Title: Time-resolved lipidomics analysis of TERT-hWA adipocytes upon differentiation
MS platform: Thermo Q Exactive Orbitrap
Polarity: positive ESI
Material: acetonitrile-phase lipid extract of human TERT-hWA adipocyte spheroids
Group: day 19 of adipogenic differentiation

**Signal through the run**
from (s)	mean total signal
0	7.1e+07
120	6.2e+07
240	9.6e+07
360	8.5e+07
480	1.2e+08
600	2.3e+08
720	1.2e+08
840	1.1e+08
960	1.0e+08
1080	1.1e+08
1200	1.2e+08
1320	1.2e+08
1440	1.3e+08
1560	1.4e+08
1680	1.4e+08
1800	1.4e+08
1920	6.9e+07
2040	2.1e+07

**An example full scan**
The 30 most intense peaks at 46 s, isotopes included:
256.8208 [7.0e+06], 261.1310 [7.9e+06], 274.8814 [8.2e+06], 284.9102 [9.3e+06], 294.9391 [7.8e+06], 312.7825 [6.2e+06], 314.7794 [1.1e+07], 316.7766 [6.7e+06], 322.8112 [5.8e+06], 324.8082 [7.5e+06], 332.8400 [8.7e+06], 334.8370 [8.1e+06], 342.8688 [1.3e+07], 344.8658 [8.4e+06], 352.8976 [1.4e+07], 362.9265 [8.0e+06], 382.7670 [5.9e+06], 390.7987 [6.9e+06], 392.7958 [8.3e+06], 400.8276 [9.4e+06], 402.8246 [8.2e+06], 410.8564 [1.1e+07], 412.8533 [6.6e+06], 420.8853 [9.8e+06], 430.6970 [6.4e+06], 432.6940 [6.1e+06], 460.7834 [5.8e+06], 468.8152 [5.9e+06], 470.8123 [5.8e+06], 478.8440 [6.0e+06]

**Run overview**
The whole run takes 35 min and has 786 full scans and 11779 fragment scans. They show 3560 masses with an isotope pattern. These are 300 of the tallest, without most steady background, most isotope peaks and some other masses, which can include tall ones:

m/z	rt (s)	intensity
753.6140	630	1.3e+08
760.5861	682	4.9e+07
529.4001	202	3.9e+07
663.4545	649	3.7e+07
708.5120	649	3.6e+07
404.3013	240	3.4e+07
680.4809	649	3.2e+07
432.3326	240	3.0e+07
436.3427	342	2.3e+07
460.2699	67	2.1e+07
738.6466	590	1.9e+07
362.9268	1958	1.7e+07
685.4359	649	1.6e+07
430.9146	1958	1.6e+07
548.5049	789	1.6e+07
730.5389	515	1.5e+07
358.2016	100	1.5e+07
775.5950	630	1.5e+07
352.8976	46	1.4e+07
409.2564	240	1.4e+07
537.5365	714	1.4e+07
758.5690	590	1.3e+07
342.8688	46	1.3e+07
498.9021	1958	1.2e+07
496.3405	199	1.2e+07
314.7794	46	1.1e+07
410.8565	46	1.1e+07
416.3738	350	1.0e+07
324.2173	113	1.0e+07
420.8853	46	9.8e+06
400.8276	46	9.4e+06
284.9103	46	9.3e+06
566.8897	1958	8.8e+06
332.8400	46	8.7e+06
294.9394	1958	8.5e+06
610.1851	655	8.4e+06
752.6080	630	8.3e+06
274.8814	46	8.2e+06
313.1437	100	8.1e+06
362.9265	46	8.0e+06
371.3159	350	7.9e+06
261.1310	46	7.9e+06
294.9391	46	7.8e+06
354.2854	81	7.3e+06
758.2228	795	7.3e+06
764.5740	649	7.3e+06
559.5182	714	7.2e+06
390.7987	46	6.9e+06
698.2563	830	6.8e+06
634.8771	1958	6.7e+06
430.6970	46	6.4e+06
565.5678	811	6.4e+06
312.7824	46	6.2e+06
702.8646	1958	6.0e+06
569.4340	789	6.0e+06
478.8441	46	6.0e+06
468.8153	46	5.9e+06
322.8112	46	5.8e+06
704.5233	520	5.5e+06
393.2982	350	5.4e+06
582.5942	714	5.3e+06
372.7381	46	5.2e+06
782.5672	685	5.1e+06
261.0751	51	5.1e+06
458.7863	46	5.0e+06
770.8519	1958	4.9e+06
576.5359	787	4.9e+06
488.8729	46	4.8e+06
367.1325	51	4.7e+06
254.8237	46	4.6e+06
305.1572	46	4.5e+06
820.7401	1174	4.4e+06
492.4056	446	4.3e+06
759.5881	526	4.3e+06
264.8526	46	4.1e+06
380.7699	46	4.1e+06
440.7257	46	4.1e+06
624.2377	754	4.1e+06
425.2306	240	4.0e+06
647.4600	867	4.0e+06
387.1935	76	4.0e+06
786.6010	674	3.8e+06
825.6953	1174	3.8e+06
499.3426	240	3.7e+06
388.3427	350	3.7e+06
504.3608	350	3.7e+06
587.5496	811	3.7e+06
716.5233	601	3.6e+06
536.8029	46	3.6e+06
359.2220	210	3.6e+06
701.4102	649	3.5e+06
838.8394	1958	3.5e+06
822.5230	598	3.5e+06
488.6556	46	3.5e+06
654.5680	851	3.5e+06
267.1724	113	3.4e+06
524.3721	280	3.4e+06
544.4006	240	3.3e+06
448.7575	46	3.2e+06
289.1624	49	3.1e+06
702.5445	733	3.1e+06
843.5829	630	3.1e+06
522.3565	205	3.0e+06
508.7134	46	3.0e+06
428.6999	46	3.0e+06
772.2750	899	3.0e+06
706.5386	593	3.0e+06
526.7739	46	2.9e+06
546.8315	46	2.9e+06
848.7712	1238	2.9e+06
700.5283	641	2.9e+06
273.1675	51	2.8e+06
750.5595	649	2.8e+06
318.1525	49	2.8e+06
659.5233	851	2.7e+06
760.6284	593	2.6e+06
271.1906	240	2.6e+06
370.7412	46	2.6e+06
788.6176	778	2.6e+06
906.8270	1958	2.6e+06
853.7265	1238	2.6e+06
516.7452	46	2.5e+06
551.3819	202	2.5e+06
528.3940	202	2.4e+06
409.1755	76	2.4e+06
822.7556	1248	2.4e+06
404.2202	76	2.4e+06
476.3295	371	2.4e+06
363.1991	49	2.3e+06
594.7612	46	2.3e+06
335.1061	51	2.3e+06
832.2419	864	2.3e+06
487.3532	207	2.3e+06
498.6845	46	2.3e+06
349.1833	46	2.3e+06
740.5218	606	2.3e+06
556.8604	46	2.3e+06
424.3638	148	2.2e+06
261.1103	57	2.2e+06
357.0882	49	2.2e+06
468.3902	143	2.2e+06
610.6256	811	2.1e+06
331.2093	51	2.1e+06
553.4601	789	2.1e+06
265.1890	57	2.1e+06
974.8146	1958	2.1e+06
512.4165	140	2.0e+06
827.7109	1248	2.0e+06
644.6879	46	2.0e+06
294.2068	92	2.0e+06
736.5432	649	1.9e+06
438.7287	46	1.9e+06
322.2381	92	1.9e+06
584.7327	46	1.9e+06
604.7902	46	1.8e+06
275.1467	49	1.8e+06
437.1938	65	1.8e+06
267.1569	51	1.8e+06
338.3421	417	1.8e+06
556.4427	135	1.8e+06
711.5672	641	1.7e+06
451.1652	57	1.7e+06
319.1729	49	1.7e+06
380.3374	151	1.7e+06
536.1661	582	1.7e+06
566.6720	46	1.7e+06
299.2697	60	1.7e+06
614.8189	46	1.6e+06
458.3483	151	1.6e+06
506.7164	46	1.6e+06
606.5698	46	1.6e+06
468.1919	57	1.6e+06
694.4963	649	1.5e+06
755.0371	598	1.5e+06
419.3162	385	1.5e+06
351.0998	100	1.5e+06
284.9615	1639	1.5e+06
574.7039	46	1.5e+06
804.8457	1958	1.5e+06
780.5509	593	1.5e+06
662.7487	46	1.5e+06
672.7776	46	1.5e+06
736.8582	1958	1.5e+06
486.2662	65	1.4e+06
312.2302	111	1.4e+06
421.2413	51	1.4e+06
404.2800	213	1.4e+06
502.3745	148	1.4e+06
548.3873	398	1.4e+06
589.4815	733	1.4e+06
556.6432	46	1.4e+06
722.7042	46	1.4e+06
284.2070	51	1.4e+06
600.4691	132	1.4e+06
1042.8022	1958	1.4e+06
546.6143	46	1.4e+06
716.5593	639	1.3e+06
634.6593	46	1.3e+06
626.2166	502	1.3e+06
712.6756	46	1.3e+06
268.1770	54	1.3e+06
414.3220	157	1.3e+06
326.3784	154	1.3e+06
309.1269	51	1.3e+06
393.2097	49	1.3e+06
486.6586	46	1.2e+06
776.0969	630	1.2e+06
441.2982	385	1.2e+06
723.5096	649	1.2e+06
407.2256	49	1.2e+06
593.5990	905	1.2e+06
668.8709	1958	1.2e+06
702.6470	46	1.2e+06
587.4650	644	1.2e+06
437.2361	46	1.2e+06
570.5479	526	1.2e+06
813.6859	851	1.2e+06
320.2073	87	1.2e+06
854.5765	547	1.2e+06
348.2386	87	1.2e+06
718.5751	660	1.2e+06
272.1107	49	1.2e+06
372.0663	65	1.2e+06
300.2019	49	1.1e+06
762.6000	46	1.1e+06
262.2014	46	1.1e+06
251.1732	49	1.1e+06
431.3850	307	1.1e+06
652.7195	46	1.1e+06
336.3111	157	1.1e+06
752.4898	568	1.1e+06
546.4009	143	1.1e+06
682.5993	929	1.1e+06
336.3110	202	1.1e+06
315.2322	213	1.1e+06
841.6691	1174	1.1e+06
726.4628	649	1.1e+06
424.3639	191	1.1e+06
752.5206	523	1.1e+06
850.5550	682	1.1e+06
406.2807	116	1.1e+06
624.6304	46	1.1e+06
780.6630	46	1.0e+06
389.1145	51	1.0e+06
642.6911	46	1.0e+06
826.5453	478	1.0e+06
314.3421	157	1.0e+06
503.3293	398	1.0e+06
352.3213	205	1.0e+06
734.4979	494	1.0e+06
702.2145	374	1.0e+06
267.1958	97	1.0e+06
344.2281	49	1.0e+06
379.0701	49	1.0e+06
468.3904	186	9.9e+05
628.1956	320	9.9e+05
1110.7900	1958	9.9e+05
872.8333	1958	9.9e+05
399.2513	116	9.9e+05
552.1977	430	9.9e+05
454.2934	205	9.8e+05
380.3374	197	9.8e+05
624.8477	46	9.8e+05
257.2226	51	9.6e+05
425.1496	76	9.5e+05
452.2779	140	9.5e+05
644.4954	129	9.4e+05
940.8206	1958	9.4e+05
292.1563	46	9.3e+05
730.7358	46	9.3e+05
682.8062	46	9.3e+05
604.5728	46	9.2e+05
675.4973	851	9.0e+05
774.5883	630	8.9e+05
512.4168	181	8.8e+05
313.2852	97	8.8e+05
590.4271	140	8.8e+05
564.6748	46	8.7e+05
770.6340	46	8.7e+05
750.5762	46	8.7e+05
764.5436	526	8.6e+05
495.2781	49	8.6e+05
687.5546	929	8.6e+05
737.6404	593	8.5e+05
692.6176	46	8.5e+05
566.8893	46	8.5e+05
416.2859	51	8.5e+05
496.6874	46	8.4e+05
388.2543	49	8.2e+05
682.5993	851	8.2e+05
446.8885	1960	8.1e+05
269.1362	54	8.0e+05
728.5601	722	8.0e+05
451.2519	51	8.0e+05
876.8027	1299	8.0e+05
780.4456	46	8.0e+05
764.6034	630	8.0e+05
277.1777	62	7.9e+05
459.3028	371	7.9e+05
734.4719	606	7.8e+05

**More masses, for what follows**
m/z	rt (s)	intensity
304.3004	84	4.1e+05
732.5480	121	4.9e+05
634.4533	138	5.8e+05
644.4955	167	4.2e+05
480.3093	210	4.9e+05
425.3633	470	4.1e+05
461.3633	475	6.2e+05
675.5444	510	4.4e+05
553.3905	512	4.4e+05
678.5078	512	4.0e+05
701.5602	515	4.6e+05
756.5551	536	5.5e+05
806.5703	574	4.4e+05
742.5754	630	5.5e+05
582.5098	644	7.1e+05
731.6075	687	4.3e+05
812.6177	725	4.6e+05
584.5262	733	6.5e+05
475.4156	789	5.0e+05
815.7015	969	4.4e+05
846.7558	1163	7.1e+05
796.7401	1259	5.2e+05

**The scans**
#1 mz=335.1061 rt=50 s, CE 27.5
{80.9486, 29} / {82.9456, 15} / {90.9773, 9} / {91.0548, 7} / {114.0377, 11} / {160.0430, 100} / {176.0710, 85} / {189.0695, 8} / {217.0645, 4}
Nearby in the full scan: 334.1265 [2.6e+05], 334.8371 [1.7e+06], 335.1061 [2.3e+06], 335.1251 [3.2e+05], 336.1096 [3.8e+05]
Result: C16H18N2O4S, seen as [M+H]+. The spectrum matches Penicillin G, CC1(C)SC2C(NC(=O)Cc3ccccc3)C(=O)N2C1C(=O)O (MSI level 2). Class: Organic acids and derivatives > Carboxylic acids and derivatives.
Peaks: m/z 91.0548 C7H7+ benzyl/tropylium; m/z 114.0377 C5H8NS+; m/z 160.0430 C6H10NO2S+; m/z 176.0710 C10H10NO2+; m/z 217.0645 C8H13N2O3S+

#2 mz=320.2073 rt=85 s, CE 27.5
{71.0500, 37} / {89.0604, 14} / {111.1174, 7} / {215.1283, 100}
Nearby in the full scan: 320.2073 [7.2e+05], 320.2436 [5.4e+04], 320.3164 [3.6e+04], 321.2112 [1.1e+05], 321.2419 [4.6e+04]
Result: Likely Tributyrin (C4:0), CCCC(=O)OCC(COC(=O)CCC)OC(=O)CCC (C15H26O6, [M+NH4]+).
Possible structures for C15H26O6 [M+NH4]+ (probability): 80% Tributyrin (C4:0), CCCC(=O)OCC(COC(=O)CCC)OC(=O)CCC; 4% 2,3-bis(2-methylpropanoyloxy)propyl 2-methylpropanoate, CC(C)C(=O)OCC(COC(=O)C(C)C)OC(=O)C(C)C; 16% not listed
Peaks: m/z 71.0500 C4H7O+; m/z 89.0604 C4H9O2+; m/z 111.1174 C8H15+; m/z 215.1283 C11H19O4+

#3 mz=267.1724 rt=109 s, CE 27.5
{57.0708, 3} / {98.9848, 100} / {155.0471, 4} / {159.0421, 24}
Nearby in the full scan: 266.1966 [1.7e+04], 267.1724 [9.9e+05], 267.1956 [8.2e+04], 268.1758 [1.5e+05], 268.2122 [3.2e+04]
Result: Putatively Tributyl phosphate (C12H27O4P, [M+H]+): C(CCC)OP(=O)(OCCCC)OCCCC Isomers are not excluded. Class: Organic acids and derivatives > Organic phosphoric acids and derivatives.
Peaks: m/z 57.0708 C4H9+; m/z 98.9848 H4O4P+; m/z 155.0471 C4H12O4P+

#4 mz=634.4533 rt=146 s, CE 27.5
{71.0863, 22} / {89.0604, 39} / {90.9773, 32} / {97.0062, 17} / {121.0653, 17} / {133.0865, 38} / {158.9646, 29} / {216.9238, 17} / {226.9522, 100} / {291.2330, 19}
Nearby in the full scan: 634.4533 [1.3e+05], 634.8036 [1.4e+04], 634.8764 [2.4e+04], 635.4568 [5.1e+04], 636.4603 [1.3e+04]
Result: Likely Nonoxynol-9, CCCCCCCCCc1ccc(OCCOCCOCCOCCOCCOCCOCCOCCOCCO)cc1 (C33H60O10, [M+NH4]+). Some main peaks are unassigned, so the spectrum may be mixed.

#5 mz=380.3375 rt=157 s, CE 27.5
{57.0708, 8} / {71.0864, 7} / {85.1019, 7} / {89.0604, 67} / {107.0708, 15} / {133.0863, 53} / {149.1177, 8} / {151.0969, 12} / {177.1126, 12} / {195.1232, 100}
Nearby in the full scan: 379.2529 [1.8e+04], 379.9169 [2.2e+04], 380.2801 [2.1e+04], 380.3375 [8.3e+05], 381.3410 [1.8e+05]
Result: [M+NH4]+ of C20H42O5; a weak lead is 3,6,9,12-Tetraoxatetracosan-1-ol, CCCCCCCCCCCCOCCOCCOCCOCCO or something close to it. Class: Organooxygen compounds.
Peaks: m/z 57.0708 C4H9+; m/z 71.0864 C5H11+; m/z 85.1019 C6H13+; m/z 107.0708 C4H11O3+; m/z 149.1177 C7H17O3+; m/z 151.0969 C6H15O4+; m/z 195.1232 C8H19O5+

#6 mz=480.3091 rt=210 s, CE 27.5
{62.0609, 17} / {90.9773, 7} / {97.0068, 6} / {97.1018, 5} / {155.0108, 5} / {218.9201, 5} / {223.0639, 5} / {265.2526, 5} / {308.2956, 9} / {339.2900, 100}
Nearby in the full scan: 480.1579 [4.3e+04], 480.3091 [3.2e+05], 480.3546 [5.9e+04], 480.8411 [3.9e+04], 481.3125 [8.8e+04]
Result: lysophosphatidylethanolamine; LPE 18:1; C23H46NO7P; [M+H]+. Double-bond position and branching are not determined.
Peaks: m/z 62.0609 C2H8NO+; m/z 97.1018 C7H13+; m/z 155.0108 C3H8O5P+; m/z 265.2526 C18H33O+; m/z 308.2956 C20H38NO+; m/z 339.2900 C21H39O3+

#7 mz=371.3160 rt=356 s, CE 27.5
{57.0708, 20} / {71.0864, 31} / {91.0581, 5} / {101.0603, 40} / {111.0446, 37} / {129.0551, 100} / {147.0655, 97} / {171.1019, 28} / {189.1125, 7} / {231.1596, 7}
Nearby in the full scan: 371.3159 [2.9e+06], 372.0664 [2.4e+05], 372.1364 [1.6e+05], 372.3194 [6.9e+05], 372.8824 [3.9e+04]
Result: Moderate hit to Di(2-ethylhexyl) adipate, CCCCC(CC)COC(=O)CCCCC(=O)OCC(CC)CCCC; C22H42O4 as [M+H]+. The formula is firmer than the structure. (Fatty Acyls).
Peaks: m/z 57.0708 C4H9+; m/z 71.0864 C5H11+; m/z 101.0603 C5H9O2+; m/z 111.0446 C6H7O2+; m/z 129.0551 C6H9O3+; m/z 147.0655 C6H11O4+

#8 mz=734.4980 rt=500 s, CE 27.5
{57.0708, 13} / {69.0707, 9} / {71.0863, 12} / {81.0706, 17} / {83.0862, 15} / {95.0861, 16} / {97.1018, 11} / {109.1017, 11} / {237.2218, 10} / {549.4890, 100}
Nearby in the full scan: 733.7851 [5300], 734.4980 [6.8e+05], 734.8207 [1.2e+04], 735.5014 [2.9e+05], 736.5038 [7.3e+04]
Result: PS 32:1, C38H72NO10P, [M+H]+; phosphatidylserine by its class-specific fragments. Only the total of carbons and double bonds is known.
Peaks: m/z 57.0708 C4H9+; m/z 69.0707 C5H9+; m/z 71.0863 C5H11+; m/z 81.0706 C6H9+; m/z 83.0862 C6H11+; m/z 95.0861 C7H11+; m/z 97.1018 C7H13+; m/z 109.1017 C8H13+; m/z 237.2218 C16H29O+; m/z 549.4890 C35H65O4+

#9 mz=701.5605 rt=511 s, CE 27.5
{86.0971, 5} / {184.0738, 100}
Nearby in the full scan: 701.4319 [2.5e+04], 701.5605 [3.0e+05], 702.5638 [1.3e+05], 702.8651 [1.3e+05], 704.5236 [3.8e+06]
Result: Fragments are those of a sphingomyelin. Mass fits SM 34:2;O2, C39H77N2O6P, as [M+H]+. Sum composition; the individual chains are not resolved.
Peaks: m/z 86.0971 C5H12N+; m/z 184.0738 C5H15NO4P+

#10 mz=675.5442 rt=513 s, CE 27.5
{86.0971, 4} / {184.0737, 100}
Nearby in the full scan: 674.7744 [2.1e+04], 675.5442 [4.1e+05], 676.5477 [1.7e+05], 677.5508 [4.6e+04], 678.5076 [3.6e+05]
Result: Level 3: SM 32:1;O2 | C37H75N2O6P | [M+H]+.
Peaks: m/z 184.0737 C5H15NO4P+

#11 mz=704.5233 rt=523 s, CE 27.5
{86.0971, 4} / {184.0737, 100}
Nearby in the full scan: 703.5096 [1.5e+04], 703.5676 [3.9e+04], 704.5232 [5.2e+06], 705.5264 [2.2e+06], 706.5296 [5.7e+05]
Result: [M+H]+ of PC 30:1, C38H74NO8P.
Peaks: m/z 86.0971 C5H12N+; m/z 184.0737 C5H15NO4P+

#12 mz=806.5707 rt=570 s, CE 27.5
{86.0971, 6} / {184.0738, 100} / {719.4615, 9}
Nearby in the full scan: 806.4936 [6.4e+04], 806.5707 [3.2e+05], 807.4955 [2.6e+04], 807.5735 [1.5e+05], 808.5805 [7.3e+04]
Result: Level 3: PC 38:6 | C46H80NO8P | [M+H]+. Sum composition; the individual chains are not resolved.
Peaks: m/z 86.0971 C5H12N+; m/z 184.0738 C5H15NO4P+

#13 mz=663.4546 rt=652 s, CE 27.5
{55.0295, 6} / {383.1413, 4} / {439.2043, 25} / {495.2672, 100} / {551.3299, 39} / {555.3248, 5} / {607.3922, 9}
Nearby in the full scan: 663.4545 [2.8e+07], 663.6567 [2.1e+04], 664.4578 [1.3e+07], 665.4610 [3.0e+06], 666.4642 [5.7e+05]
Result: [M+H]+, C42H63O4P, CC(C)(C)c1ccc(OP(=O)(Oc2ccc(C(C)(C)C)cc2C(C)(C)C)Oc2ccc(C(C)(C)C)cc2C(C)(C)C)c(C(C)(C)C)c1, Tris(2,4-di-tert-butylphenyl)phosphate [level 2]. (Organic acids and derivatives > Organic phosphoric acids and derivatives).
Peaks: m/z 383.1413 C22H24O4P+; m/z 439.2043 C26H32O4P+; m/z 495.2672 C30H40O4P+; m/z 551.3299 C34H48O4P+; m/z 607.3922 C38H56O4P+ (loss of C4H8)

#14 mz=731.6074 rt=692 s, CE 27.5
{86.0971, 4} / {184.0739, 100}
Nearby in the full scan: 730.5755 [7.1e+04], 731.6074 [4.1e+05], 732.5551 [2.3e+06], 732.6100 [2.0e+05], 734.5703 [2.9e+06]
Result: Lipid: SM 36:1;O2 (C41H83N2O6P, [M+H]+).
Peaks: m/z 86.0971 C5H12N+; m/z 184.0739 C5H15NO4P+

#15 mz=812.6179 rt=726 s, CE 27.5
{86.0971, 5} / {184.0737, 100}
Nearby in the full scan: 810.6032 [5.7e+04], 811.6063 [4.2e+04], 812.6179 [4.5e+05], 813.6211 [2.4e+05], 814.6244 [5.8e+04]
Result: [M+H]+ of PC 38:3, C46H86NO8P.
Peaks: m/z 86.0971 C5H12N+; m/z 184.0737 C5H15NO4P+

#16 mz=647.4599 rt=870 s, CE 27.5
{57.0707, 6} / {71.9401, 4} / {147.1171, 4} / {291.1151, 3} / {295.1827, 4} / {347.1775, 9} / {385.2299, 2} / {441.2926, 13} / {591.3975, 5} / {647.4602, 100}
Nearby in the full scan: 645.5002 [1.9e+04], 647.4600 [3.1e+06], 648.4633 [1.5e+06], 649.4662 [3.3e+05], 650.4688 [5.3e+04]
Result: Tentatively Irgafos 168, CC(C)(C)c1ccc(OP(Oc2ccc(C(C)(C)C)cc2C(C)(C)C)Oc2ccc(C(C)(C)C)cc2C(C)(C)C)c(C(C)(C)C)c1 (C42H63O3P, [M+H]+). Class: Benzene and substituted derivatives.
Possible structures for C42H63O3P [M+H]+ (probability): 61% Irgafos 168, CC(C)(C)c1ccc(OP(Oc2ccc(C(C)(C)C)cc2C(C)(C)C)Oc2ccc(C(C)(C)C)cc2C(C)(C)C)c(C(C)(C)C)c1; 7% tris(3,5-ditert-butylphenyl) phosphite, CC(C)(C)c1cc(OP(Oc2cc(C(C)(C)C)cc(C(C)(C)C)c2)Oc2cc(C(C)(C)C)cc(C(C)(C)C)c2)cc(C(C)(C)C)c1; 32% not listed
Peaks: m/z 57.0707 C4H9+; m/z 147.1171 C11H15+; m/z 291.1151 C16H20O3P+; m/z 347.1775 C20H28O3P+; m/z 591.3975 C38H56O3P+ (loss of C4H8); m/z 647.4602 precursor

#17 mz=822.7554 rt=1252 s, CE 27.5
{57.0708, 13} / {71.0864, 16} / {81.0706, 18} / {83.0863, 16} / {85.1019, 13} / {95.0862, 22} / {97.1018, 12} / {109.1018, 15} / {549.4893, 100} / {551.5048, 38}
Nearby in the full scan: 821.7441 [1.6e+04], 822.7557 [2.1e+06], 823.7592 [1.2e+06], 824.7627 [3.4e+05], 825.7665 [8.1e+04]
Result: triacylglycerol; TG 48:1; C51H96O6; [M+NH4]+. Only the total of carbons and double bonds is known.
Peaks: m/z 57.0708 C4H9+; m/z 71.0864 C5H11+; m/z 81.0706 C6H9+; m/z 83.0863 C6H11+; m/z 85.1019 C6H13+; m/z 95.0862 C7H11+; m/z 97.1018 C7H13+; m/z 109.1018 C8H13+; m/z 549.4893 C35H65O4+; m/z 551.5048 C35H67O4+

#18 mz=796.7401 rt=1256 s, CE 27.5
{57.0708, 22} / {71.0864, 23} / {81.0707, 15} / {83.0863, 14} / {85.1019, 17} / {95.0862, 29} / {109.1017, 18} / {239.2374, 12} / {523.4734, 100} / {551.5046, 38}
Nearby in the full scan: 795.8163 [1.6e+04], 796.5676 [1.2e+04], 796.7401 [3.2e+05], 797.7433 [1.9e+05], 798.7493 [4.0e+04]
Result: Level 3: TG 46:0 | C49H94O6 | [M+NH4]+. Sum composition; the individual chains are not resolved.
Peaks: m/z 57.0708 C4H9+; m/z 71.0864 C5H11+; m/z 81.0707 C6H9+; m/z 83.0863 C6H11+; m/z 85.1019 C6H13+; m/z 95.0862 C7H11+; m/z 109.1017 C8H13+; m/z 239.2374 C16H31O+; m/z 523.4734 C33H63O4+; m/z 551.5046 C35H67O4+

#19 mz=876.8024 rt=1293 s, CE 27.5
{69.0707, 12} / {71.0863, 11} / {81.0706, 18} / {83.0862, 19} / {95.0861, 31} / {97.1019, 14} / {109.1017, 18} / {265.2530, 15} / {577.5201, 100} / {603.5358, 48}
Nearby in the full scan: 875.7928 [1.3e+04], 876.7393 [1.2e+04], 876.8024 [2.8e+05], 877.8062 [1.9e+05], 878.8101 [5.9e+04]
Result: [M+NH4]+ of TG 52:2, C55H102O6 (rule-based lipid annotation).
Peaks: m/z 69.0707 C5H9+; m/z 71.0863 C5H11+; m/z 81.0706 C6H9+; m/z 83.0862 C6H11+; m/z 95.0861 C7H11+; m/z 97.1019 C7H13+; m/z 109.1017 C8H13+; m/z 265.2530 C18H33O+; m/z 577.5201 C37H69O4+; m/z 603.5358 C39H71O4+

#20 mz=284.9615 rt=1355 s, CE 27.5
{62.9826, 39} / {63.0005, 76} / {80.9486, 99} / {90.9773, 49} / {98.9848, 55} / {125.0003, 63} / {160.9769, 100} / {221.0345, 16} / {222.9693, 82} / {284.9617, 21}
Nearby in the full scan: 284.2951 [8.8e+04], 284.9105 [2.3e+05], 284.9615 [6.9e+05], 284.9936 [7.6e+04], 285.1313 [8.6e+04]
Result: C6H12Cl3O4P, seen as [M+H]+; assigned to Tris(2-chloroethyl) phosphate, O=P(OCCCl)(OCCCl)OCCCl. Class: Organic phosphoric acids and derivatives.
Possible structures for C6H12Cl3O4P [M+H]+ (probability): 99% Tris(2-chloroethyl) phosphate, O=P(OCCCl)(OCCCl)OCCCl; 1% not listed

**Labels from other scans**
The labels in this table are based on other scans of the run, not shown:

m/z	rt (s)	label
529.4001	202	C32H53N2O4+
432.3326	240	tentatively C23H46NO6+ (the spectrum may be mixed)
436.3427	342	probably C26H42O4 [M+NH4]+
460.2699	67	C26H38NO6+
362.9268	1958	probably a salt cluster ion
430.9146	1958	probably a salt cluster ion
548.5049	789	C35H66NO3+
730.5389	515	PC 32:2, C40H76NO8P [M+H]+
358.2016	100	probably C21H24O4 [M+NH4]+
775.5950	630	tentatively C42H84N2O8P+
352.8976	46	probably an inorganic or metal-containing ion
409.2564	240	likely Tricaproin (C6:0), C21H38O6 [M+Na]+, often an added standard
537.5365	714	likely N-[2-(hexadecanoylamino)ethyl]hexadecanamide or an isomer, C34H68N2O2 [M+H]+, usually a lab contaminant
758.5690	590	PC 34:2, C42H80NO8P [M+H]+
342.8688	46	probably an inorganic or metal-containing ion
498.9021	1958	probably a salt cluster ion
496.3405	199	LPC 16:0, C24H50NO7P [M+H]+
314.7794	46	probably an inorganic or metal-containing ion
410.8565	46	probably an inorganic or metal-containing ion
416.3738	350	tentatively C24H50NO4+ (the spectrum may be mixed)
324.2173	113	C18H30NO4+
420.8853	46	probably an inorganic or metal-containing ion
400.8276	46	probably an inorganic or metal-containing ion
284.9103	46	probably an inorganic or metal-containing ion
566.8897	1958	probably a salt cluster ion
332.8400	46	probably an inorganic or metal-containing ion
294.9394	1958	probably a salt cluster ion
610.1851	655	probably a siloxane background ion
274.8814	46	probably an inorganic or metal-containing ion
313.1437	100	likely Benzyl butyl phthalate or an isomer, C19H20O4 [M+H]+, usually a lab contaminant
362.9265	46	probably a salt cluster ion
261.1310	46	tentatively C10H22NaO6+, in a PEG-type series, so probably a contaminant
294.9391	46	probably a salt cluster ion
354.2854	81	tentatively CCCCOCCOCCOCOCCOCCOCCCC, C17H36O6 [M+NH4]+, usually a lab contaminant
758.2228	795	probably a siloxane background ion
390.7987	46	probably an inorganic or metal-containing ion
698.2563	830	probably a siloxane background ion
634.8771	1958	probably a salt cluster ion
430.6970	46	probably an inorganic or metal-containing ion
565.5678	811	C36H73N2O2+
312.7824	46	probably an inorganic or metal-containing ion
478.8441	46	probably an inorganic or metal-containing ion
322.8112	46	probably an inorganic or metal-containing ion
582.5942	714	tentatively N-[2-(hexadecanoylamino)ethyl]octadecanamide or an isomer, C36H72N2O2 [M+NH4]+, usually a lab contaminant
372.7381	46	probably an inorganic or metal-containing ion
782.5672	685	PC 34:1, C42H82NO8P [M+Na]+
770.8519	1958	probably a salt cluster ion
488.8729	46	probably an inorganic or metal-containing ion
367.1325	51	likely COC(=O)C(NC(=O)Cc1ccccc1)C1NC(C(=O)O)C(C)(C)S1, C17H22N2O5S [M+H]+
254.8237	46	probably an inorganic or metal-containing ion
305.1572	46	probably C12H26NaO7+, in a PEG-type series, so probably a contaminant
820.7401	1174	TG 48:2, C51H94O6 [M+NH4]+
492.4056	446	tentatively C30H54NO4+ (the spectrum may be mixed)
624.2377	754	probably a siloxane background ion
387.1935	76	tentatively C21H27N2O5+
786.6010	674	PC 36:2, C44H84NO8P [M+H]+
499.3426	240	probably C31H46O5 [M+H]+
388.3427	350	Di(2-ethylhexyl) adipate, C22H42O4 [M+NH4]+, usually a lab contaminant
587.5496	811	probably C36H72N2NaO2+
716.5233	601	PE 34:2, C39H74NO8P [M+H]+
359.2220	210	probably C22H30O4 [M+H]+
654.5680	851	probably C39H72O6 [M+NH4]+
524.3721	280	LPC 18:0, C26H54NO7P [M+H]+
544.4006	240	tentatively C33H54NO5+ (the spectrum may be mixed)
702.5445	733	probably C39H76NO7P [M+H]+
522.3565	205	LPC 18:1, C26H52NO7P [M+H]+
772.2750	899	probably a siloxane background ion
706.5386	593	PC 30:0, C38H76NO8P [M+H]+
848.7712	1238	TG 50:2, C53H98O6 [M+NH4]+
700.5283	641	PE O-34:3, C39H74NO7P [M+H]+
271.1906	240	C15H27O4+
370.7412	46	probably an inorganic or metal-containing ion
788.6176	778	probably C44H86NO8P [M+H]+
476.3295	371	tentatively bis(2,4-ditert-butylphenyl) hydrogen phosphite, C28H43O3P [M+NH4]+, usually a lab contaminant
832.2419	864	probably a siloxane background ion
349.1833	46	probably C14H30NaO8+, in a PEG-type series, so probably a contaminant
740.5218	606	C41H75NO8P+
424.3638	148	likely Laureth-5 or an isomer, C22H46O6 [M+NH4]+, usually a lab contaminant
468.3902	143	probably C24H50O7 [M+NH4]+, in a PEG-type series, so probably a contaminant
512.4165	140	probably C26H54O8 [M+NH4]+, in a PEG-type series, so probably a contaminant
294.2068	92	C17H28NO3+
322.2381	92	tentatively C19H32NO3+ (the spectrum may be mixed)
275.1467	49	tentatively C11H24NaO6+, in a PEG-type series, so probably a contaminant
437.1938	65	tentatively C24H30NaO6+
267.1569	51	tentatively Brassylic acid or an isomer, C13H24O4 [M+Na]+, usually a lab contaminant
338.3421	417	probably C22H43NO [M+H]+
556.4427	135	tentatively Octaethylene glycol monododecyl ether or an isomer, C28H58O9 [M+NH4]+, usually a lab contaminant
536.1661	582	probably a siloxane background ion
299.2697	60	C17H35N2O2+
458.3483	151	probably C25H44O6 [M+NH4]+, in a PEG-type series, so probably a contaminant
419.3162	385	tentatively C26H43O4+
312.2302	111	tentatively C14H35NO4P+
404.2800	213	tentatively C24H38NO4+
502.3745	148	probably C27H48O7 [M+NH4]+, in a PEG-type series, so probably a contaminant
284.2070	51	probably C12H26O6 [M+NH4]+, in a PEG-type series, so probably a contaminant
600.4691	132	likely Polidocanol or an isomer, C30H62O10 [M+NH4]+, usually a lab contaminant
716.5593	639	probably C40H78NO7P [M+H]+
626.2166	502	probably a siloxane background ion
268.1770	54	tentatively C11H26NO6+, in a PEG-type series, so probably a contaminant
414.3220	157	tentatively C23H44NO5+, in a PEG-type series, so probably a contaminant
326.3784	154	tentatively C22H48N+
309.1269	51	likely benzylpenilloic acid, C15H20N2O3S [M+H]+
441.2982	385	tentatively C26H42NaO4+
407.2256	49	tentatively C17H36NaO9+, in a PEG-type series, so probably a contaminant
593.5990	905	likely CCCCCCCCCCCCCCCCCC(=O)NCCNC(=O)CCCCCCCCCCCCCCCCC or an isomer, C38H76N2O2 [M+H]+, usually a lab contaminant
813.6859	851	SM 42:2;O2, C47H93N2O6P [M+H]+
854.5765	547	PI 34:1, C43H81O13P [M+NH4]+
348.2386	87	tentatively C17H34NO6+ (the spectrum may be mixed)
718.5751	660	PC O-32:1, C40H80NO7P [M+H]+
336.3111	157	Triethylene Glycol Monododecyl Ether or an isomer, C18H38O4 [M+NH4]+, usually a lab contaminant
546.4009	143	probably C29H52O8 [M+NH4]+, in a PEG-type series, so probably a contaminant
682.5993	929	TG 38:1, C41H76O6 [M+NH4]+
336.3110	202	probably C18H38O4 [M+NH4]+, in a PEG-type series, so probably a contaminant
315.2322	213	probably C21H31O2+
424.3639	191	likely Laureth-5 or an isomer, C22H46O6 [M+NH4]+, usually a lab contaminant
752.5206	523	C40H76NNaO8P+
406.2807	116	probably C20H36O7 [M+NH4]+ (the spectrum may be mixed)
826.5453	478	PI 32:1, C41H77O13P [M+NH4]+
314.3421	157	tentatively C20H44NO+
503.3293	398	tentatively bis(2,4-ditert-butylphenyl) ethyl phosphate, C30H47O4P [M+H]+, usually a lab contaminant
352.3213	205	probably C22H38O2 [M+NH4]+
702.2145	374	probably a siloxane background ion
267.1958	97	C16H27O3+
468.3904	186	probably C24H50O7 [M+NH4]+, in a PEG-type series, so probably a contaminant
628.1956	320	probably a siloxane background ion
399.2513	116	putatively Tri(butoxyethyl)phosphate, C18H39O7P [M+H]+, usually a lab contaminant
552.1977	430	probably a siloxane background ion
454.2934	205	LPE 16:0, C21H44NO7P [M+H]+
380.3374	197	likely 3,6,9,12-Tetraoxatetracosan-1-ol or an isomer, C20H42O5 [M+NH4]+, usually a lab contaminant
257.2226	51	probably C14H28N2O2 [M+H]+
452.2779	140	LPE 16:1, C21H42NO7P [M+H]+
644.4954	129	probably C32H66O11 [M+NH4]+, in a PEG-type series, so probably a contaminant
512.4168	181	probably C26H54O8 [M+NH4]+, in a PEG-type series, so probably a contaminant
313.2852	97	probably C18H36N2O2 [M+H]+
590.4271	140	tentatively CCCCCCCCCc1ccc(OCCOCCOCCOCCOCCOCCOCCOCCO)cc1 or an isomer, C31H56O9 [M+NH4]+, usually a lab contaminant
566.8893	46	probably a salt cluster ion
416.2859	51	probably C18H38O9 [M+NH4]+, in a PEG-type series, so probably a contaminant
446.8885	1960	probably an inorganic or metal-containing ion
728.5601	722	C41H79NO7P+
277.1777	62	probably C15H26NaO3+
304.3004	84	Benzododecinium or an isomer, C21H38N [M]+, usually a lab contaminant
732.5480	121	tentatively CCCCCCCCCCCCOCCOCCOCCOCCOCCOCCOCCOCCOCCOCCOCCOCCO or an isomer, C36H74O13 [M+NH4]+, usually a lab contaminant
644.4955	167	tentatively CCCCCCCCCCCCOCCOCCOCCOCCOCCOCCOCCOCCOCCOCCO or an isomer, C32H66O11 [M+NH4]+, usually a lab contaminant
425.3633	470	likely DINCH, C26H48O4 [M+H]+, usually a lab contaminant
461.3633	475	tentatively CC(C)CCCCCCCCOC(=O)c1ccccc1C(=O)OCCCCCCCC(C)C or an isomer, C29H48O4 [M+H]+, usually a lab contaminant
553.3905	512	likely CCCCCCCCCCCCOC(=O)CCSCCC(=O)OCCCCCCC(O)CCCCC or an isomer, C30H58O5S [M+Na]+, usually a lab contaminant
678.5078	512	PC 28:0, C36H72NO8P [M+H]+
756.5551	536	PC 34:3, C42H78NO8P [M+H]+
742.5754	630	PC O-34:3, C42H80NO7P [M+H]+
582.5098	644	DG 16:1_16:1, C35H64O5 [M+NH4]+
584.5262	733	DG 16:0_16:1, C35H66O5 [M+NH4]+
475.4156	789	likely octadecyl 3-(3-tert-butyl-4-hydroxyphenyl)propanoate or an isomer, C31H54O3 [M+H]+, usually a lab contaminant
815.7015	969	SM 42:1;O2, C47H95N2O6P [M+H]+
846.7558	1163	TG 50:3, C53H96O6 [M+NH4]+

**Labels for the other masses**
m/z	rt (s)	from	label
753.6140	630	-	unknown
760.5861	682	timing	probably [M+H]+ of the molecule that gives 782.5672 (PC 34:1)
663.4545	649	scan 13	putatively Tris(2,4-di-tert-butylphenyl)phosphate, C42H63O4P [M+H]+, usually a lab contaminant
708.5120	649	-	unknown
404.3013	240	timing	probably [M+NH4]+ of the molecule that gives 409.2564 (likely Tricaproin (C6:0)), often an added standard
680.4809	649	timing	probably [M+NH4]+ of the molecule that gives 663.4545 (putatively Tris(2,4-di-tert-butylphenyl)phosphate), usually a lab contaminant
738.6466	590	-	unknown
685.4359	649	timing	probably [M+Na]+ of the molecule that gives 663.4545 (putatively Tris(2,4-di-tert-butylphenyl)phosphate), usually a lab contaminant
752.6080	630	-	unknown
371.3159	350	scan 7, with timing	probably [M+H]+ of the molecule that gives 388.3427 (Di(2-ethylhexyl) adipate), usually a lab contaminant
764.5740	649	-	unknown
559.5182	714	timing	probably [M+Na]+ of the molecule that gives 537.5365 (likely N-[2-(hexadecanoylamino)ethyl]hexadecanamide or an isomer), usually a lab contaminant
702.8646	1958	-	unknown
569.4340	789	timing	probably [M+K]+ of the molecule that gives 548.5049 (C35H62O3)
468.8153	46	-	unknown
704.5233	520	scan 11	PC 30:1, C38H74NO8P [M+H]+
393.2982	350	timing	probably [M+Na]+ of the molecule that gives 388.3427 (Di(2-ethylhexyl) adipate), usually a lab contaminant
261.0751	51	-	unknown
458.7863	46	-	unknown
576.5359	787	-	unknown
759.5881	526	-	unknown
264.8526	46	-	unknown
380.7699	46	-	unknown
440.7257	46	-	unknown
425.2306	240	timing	probably [M+K]+ of the molecule that gives 409.2564 (likely Tricaproin (C6:0)), often an added standard
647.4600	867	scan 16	tentatively Irgafos 168, C42H63O3P [M+H]+, usually a lab contaminant
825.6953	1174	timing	probably [M+Na]+ of the molecule that gives 820.7401 (TG 48:2)
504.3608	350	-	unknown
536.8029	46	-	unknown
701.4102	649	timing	probably [M+K]+ of the molecule that gives 663.4545 (putatively Tris(2,4-di-tert-butylphenyl)phosphate), usually a lab contaminant
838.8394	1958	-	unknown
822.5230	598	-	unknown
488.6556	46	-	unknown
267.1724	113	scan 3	putatively Tributyl phosphate, C12H27O4P [M+H]+, usually a lab contaminant
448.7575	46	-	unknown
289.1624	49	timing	probably [M+Na]+ of the molecule that gives 284.2070 (C12H26O6), in a PEG-type series, so probably a contaminant
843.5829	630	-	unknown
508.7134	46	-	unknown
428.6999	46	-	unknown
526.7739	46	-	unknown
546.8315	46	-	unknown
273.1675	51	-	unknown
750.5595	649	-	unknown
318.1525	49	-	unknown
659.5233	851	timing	probably [M+Na]+ of the molecule that gives 654.5680 (C39H72O6)
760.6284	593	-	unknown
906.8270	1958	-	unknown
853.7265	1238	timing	probably [M+Na]+ of the molecule that gives 848.7712 (TG 50:2)
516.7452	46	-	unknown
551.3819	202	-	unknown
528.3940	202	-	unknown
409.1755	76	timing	probably [M+Na]+ of the molecule that gives 387.1935 (tentatively C21H26N2O5)
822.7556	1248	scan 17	TG 48:1, C51H96O6 [M+NH4]+
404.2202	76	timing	probably [M+NH4]+ of the molecule that gives 387.1935 (tentatively C21H26N2O5)
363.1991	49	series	probably an ethoxylated polymer, one of a series 44.026 Da apart in neutral mass
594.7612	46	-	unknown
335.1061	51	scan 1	putatively Penicillin G, C16H18N2O4S [M+H]+
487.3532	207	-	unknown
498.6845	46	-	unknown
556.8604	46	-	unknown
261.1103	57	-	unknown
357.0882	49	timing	probably [M+Na]+ of the molecule that gives 335.1061 (putatively Penicillin G)
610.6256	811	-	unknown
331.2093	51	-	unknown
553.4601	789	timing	probably [M+Na]+ of the molecule that gives 548.5049 (C35H62O3)
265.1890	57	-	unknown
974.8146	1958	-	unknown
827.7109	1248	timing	probably [M+Na]+ of the molecule that gives 822.7556 (TG 48:1)
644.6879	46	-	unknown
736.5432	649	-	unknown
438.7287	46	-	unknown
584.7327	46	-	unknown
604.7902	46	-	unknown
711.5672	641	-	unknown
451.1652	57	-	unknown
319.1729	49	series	probably an ethoxylated polymer, one of a series 44.026 Da apart in neutral mass
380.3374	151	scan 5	tentatively 3,6,9,12-Tetraoxatetracosan-1-ol or an isomer, C20H42O5 [M+NH4]+, usually a lab contaminant
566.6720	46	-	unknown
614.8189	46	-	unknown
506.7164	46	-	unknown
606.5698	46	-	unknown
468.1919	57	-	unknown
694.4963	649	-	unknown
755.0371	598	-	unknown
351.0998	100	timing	probably [M+K]+ of the molecule that gives 313.1437 (likely Benzyl butyl phthalate or an isomer), usually a lab contaminant
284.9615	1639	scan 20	Tris(2-chloroethyl) phosphate, C6H12Cl3O4P [M+H]+, usually a lab contaminant
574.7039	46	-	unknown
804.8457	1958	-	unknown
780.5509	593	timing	probably [M+Na]+ of the molecule that gives 758.5690 (PC 34:2)
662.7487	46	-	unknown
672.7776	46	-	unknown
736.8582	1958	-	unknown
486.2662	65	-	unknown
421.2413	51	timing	probably [M+Na]+ of the molecule that gives 416.2859 (C18H38O9), in a PEG-type series, so probably a contaminant
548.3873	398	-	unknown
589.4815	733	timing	probably [M+Na]+ of the molecule that gives 584.5262 (DG 16:0_16:1)
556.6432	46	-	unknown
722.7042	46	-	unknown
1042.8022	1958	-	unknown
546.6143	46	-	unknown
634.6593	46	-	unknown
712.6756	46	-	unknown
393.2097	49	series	probably an ethoxylated polymer, one of a series 44.026 Da apart in neutral mass
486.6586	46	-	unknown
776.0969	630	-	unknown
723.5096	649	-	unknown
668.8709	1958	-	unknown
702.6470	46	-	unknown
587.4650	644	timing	probably [M+Na]+ of the molecule that gives 582.5098 (DG 16:1_16:1)
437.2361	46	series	probably an ethoxylated polymer, one of a series 44.026 Da apart in neutral mass
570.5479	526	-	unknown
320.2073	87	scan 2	likely Tributyrin (C4:0), C15H26O6 [M+NH4]+
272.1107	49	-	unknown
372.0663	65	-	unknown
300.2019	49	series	probably an ethoxylated polymer, one of a series 44.026 Da apart in neutral mass
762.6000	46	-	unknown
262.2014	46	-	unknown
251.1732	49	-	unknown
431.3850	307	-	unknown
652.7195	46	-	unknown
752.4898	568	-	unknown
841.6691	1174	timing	probably [M+K]+ of the molecule that gives 820.7401 (TG 48:2)
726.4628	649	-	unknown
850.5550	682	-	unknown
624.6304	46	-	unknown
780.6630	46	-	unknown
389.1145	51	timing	probably [M+Na]+ of the molecule that gives 367.1325 (C17H22N2O5S)
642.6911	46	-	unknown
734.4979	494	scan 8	PS 32:1, C38H72NO10P [M+H]+
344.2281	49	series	probably an ethoxylated polymer, one of a series 44.026 Da apart in neutral mass
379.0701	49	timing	probably [M+2Na-H]+ of the molecule that gives 335.1061 (putatively Penicillin G)
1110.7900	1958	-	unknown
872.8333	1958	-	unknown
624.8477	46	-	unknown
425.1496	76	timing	probably [M+K]+ of the molecule that gives 387.1935 (tentatively C21H26N2O5)
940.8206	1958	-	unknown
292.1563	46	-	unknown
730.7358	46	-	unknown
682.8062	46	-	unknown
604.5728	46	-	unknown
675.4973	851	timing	probably [M+K]+ of the molecule that gives 654.5680 (C39H72O6)
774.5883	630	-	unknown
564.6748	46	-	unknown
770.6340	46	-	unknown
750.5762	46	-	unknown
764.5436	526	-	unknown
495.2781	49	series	probably an ethoxylated polymer, one of a series 44.026 Da apart in neutral mass
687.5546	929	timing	probably [M+Na]+ of the molecule that gives 682.5993 (TG 38:1)
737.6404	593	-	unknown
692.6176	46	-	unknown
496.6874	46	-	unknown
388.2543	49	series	probably an ethoxylated polymer, one of a series 44.026 Da apart in neutral mass
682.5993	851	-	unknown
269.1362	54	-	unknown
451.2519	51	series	probably an ethoxylated polymer, one of a series 44.026 Da apart in neutral mass
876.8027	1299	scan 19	TG 52:2, C55H102O6 [M+NH4]+
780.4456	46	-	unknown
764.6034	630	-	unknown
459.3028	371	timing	probably [M+H]+ of the molecule that gives 476.3295 (C28H43O3P), usually a lab contaminant
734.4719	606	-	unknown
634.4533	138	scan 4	likely Nonoxynol-9, C33H60O10 [M+NH4]+ (the spectrum may be mixed), usually a lab contaminant
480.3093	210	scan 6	LPE 18:1, C23H46NO7P [M+H]+
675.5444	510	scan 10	SM 32:1;O2, C37H75N2O6P [M+H]+
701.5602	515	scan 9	SM 34:2;O2, C39H77N2O6P [M+H]+
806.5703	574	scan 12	PC 38:6, C46H80NO8P [M+H]+
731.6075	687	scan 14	SM 36:1;O2, C41H83N2O6P [M+H]+
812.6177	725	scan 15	PC 38:3, C46H86NO8P [M+H]+
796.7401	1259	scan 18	TG 46:0, C49H94O6 [M+NH4]+

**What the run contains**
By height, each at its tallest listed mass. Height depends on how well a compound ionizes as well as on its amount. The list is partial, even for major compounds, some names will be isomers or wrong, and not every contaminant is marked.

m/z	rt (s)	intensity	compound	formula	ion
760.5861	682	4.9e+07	PC 34:1	C42H82NO8P	probably [M+H]+
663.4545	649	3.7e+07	putatively Tris(2,4-di-tert-butylphenyl)phosphate, usually a lab contaminant	C42H63O4P	[M+H]+
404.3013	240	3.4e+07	likely Tricaproin (C6:0), often an added standard	C21H38O6	probably [M+NH4]+
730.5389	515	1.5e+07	PC 32:2	C40H76NO8P	[M+H]+
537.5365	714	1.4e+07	likely N-[2-(hexadecanoylamino)ethyl]hexadecanamide or an isomer, usually a lab contaminant	C34H68N2O2	[M+H]+
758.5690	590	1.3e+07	PC 34:2	C42H80NO8P	[M+H]+
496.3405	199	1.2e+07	LPC 16:0	C24H50NO7P	[M+H]+
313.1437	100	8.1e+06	likely Benzyl butyl phthalate or an isomer, usually a lab contaminant	C19H20O4	[M+H]+
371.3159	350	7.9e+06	Di(2-ethylhexyl) adipate, usually a lab contaminant	C22H42O4	probably [M+H]+
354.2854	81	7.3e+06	tentatively CCCCOCCOCCOCOCCOCCOCCCC, usually a lab contaminant	C17H36O6	[M+NH4]+
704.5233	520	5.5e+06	PC 30:1	C38H74NO8P	[M+H]+
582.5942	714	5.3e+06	tentatively N-[2-(hexadecanoylamino)ethyl]octadecanamide or an isomer, usually a lab contaminant	C36H72N2O2	[M+NH4]+
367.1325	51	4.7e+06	likely COC(=O)C(NC(=O)Cc1ccccc1)C1NC(C(=O)O)C(C)(C)S1	C17H22N2O5S	[M+H]+
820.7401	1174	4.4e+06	TG 48:2	C51H94O6	[M+NH4]+
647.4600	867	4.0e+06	tentatively Irgafos 168, usually a lab contaminant	C42H63O3P	[M+H]+
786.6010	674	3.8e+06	PC 36:2	C44H84NO8P	[M+H]+
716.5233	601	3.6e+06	PE 34:2	C39H74NO8P	[M+H]+
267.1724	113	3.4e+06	putatively Tributyl phosphate, usually a lab contaminant	C12H27O4P	[M+H]+
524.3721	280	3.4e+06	LPC 18:0	C26H54NO7P	[M+H]+
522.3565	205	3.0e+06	LPC 18:1	C26H52NO7P	[M+H]+
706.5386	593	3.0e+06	PC 30:0	C38H76NO8P	[M+H]+
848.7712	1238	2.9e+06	TG 50:2	C53H98O6	[M+NH4]+
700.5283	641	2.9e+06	PE O-34:3	C39H74NO7P	[M+H]+
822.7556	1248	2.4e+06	TG 48:1	C51H96O6	[M+NH4]+
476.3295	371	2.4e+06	tentatively bis(2,4-ditert-butylphenyl) hydrogen phosphite, usually a lab contaminant	C28H43O3P	[M+NH4]+
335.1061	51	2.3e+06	putatively Penicillin G	C16H18N2O4S	[M+H]+
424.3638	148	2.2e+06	likely Laureth-5 or an isomer, usually a lab contaminant	C22H46O6	[M+NH4]+
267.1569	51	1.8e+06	tentatively Brassylic acid or an isomer, usually a lab contaminant	C13H24O4	[M+Na]+
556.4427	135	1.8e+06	tentatively Octaethylene glycol monododecyl ether or an isomer, usually a lab contaminant	C28H58O9	[M+NH4]+
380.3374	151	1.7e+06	tentatively 3,6,9,12-Tetraoxatetracosan-1-ol or an isomer, usually a lab contaminant	C20H42O5	[M+NH4]+
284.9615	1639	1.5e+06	Tris(2-chloroethyl) phosphate, usually a lab contaminant	C6H12Cl3O4P	[M+H]+
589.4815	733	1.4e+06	DG 16:0_16:1	C35H66O5	probably [M+Na]+
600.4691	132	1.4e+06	likely Polidocanol or an isomer, usually a lab contaminant	C30H62O10	[M+NH4]+
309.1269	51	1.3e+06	likely benzylpenilloic acid	C15H20N2O3S	[M+H]+
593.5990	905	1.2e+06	likely CCCCCCCCCCCCCCCCCC(=O)NCCNC(=O)CCCCCCCCCCCCCCCCC or an isomer, usually a lab contaminant	C38H76N2O2	[M+H]+
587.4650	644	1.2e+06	DG 16:1_16:1	C35H64O5	probably [M+Na]+
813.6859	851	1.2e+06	SM 42:2;O2	C47H93N2O6P	[M+H]+
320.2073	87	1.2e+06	likely Tributyrin (C4:0)	C15H26O6	[M+NH4]+
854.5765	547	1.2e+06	PI 34:1	C43H81O13P	[M+NH4]+
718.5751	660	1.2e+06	PC O-32:1	C40H80NO7P	[M+H]+
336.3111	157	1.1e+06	Triethylene Glycol Monododecyl Ether or an isomer, usually a lab contaminant	C18H38O4	[M+NH4]+
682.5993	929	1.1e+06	TG 38:1	C41H76O6	[M+NH4]+
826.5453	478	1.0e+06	PI 32:1	C41H77O13P	[M+NH4]+
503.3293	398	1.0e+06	tentatively bis(2,4-ditert-butylphenyl) ethyl phosphate, usually a lab contaminant	C30H47O4P	[M+H]+
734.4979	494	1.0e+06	PS 32:1	C38H72NO10P	[M+H]+
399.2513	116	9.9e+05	putatively Tri(butoxyethyl)phosphate, usually a lab contaminant	C18H39O7P	[M+H]+
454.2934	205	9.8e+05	LPE 16:0	C21H44NO7P	[M+H]+
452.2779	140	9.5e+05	LPE 16:1	C21H42NO7P	[M+H]+
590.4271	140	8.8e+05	tentatively CCCCCCCCCc1ccc(OCCOCCOCCOCCOCCOCCOCCOCCO)cc1 or an isomer, usually a lab contaminant	C31H56O9	[M+NH4]+
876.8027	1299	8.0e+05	TG 52:2	C55H102O6	[M+NH4]+
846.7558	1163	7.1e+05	TG 50:3	C53H96O6	[M+NH4]+
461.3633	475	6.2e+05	tentatively CC(C)CCCCCCCCOC(=O)c1ccccc1C(=O)OCCCCCCCC(C)C or an isomer, usually a lab contaminant	C29H48O4	[M+H]+
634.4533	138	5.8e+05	likely Nonoxynol-9 (the spectrum may be mixed), usually a lab contaminant	C33H60O10	[M+NH4]+
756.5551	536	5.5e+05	PC 34:3	C42H78NO8P	[M+H]+
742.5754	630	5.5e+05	PC O-34:3	C42H80NO7P	[M+H]+
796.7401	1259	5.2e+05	TG 46:0	C49H94O6	[M+NH4]+
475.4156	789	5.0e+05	likely octadecyl 3-(3-tert-butyl-4-hydroxyphenyl)propanoate or an isomer, usually a lab contaminant	C31H54O3	[M+H]+
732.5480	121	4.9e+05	tentatively CCCCCCCCCCCCOCCOCCOCCOCCOCCOCCOCCOCCOCCOCCOCCOCCO or an isomer, usually a lab contaminant	C36H74O13	[M+NH4]+
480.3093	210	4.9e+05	LPE 18:1	C23H46NO7P	[M+H]+
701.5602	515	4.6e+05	SM 34:2;O2	C39H77N2O6P	[M+H]+
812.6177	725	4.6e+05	PC 38:3	C46H86NO8P	[M+H]+
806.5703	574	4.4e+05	PC 38:6	C46H80NO8P	[M+H]+
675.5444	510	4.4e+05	SM 32:1;O2	C37H75N2O6P	[M+H]+
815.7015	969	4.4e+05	SM 42:1;O2	C47H95N2O6P	[M+H]+
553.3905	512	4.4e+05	likely CCCCCCCCCCCCOC(=O)CCSCCC(=O)OCCCCCCC(O)CCCCC or an isomer, usually a lab contaminant	C30H58O5S	[M+Na]+
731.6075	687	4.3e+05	SM 36:1;O2	C41H83N2O6P	[M+H]+
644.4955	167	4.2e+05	tentatively CCCCCCCCCCCCOCCOCCOCCOCCOCCOCCOCCOCCOCCOCCO or an isomer, usually a lab contaminant	C32H66O11	[M+NH4]+
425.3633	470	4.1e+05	likely DINCH, usually a lab contaminant	C26H48O4	[M+H]+
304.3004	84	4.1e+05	Benzododecinium or an isomer, usually a lab contaminant	C21H38N	[M]+
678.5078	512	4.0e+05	PC 28:0	C36H72NO8P	[M+H]+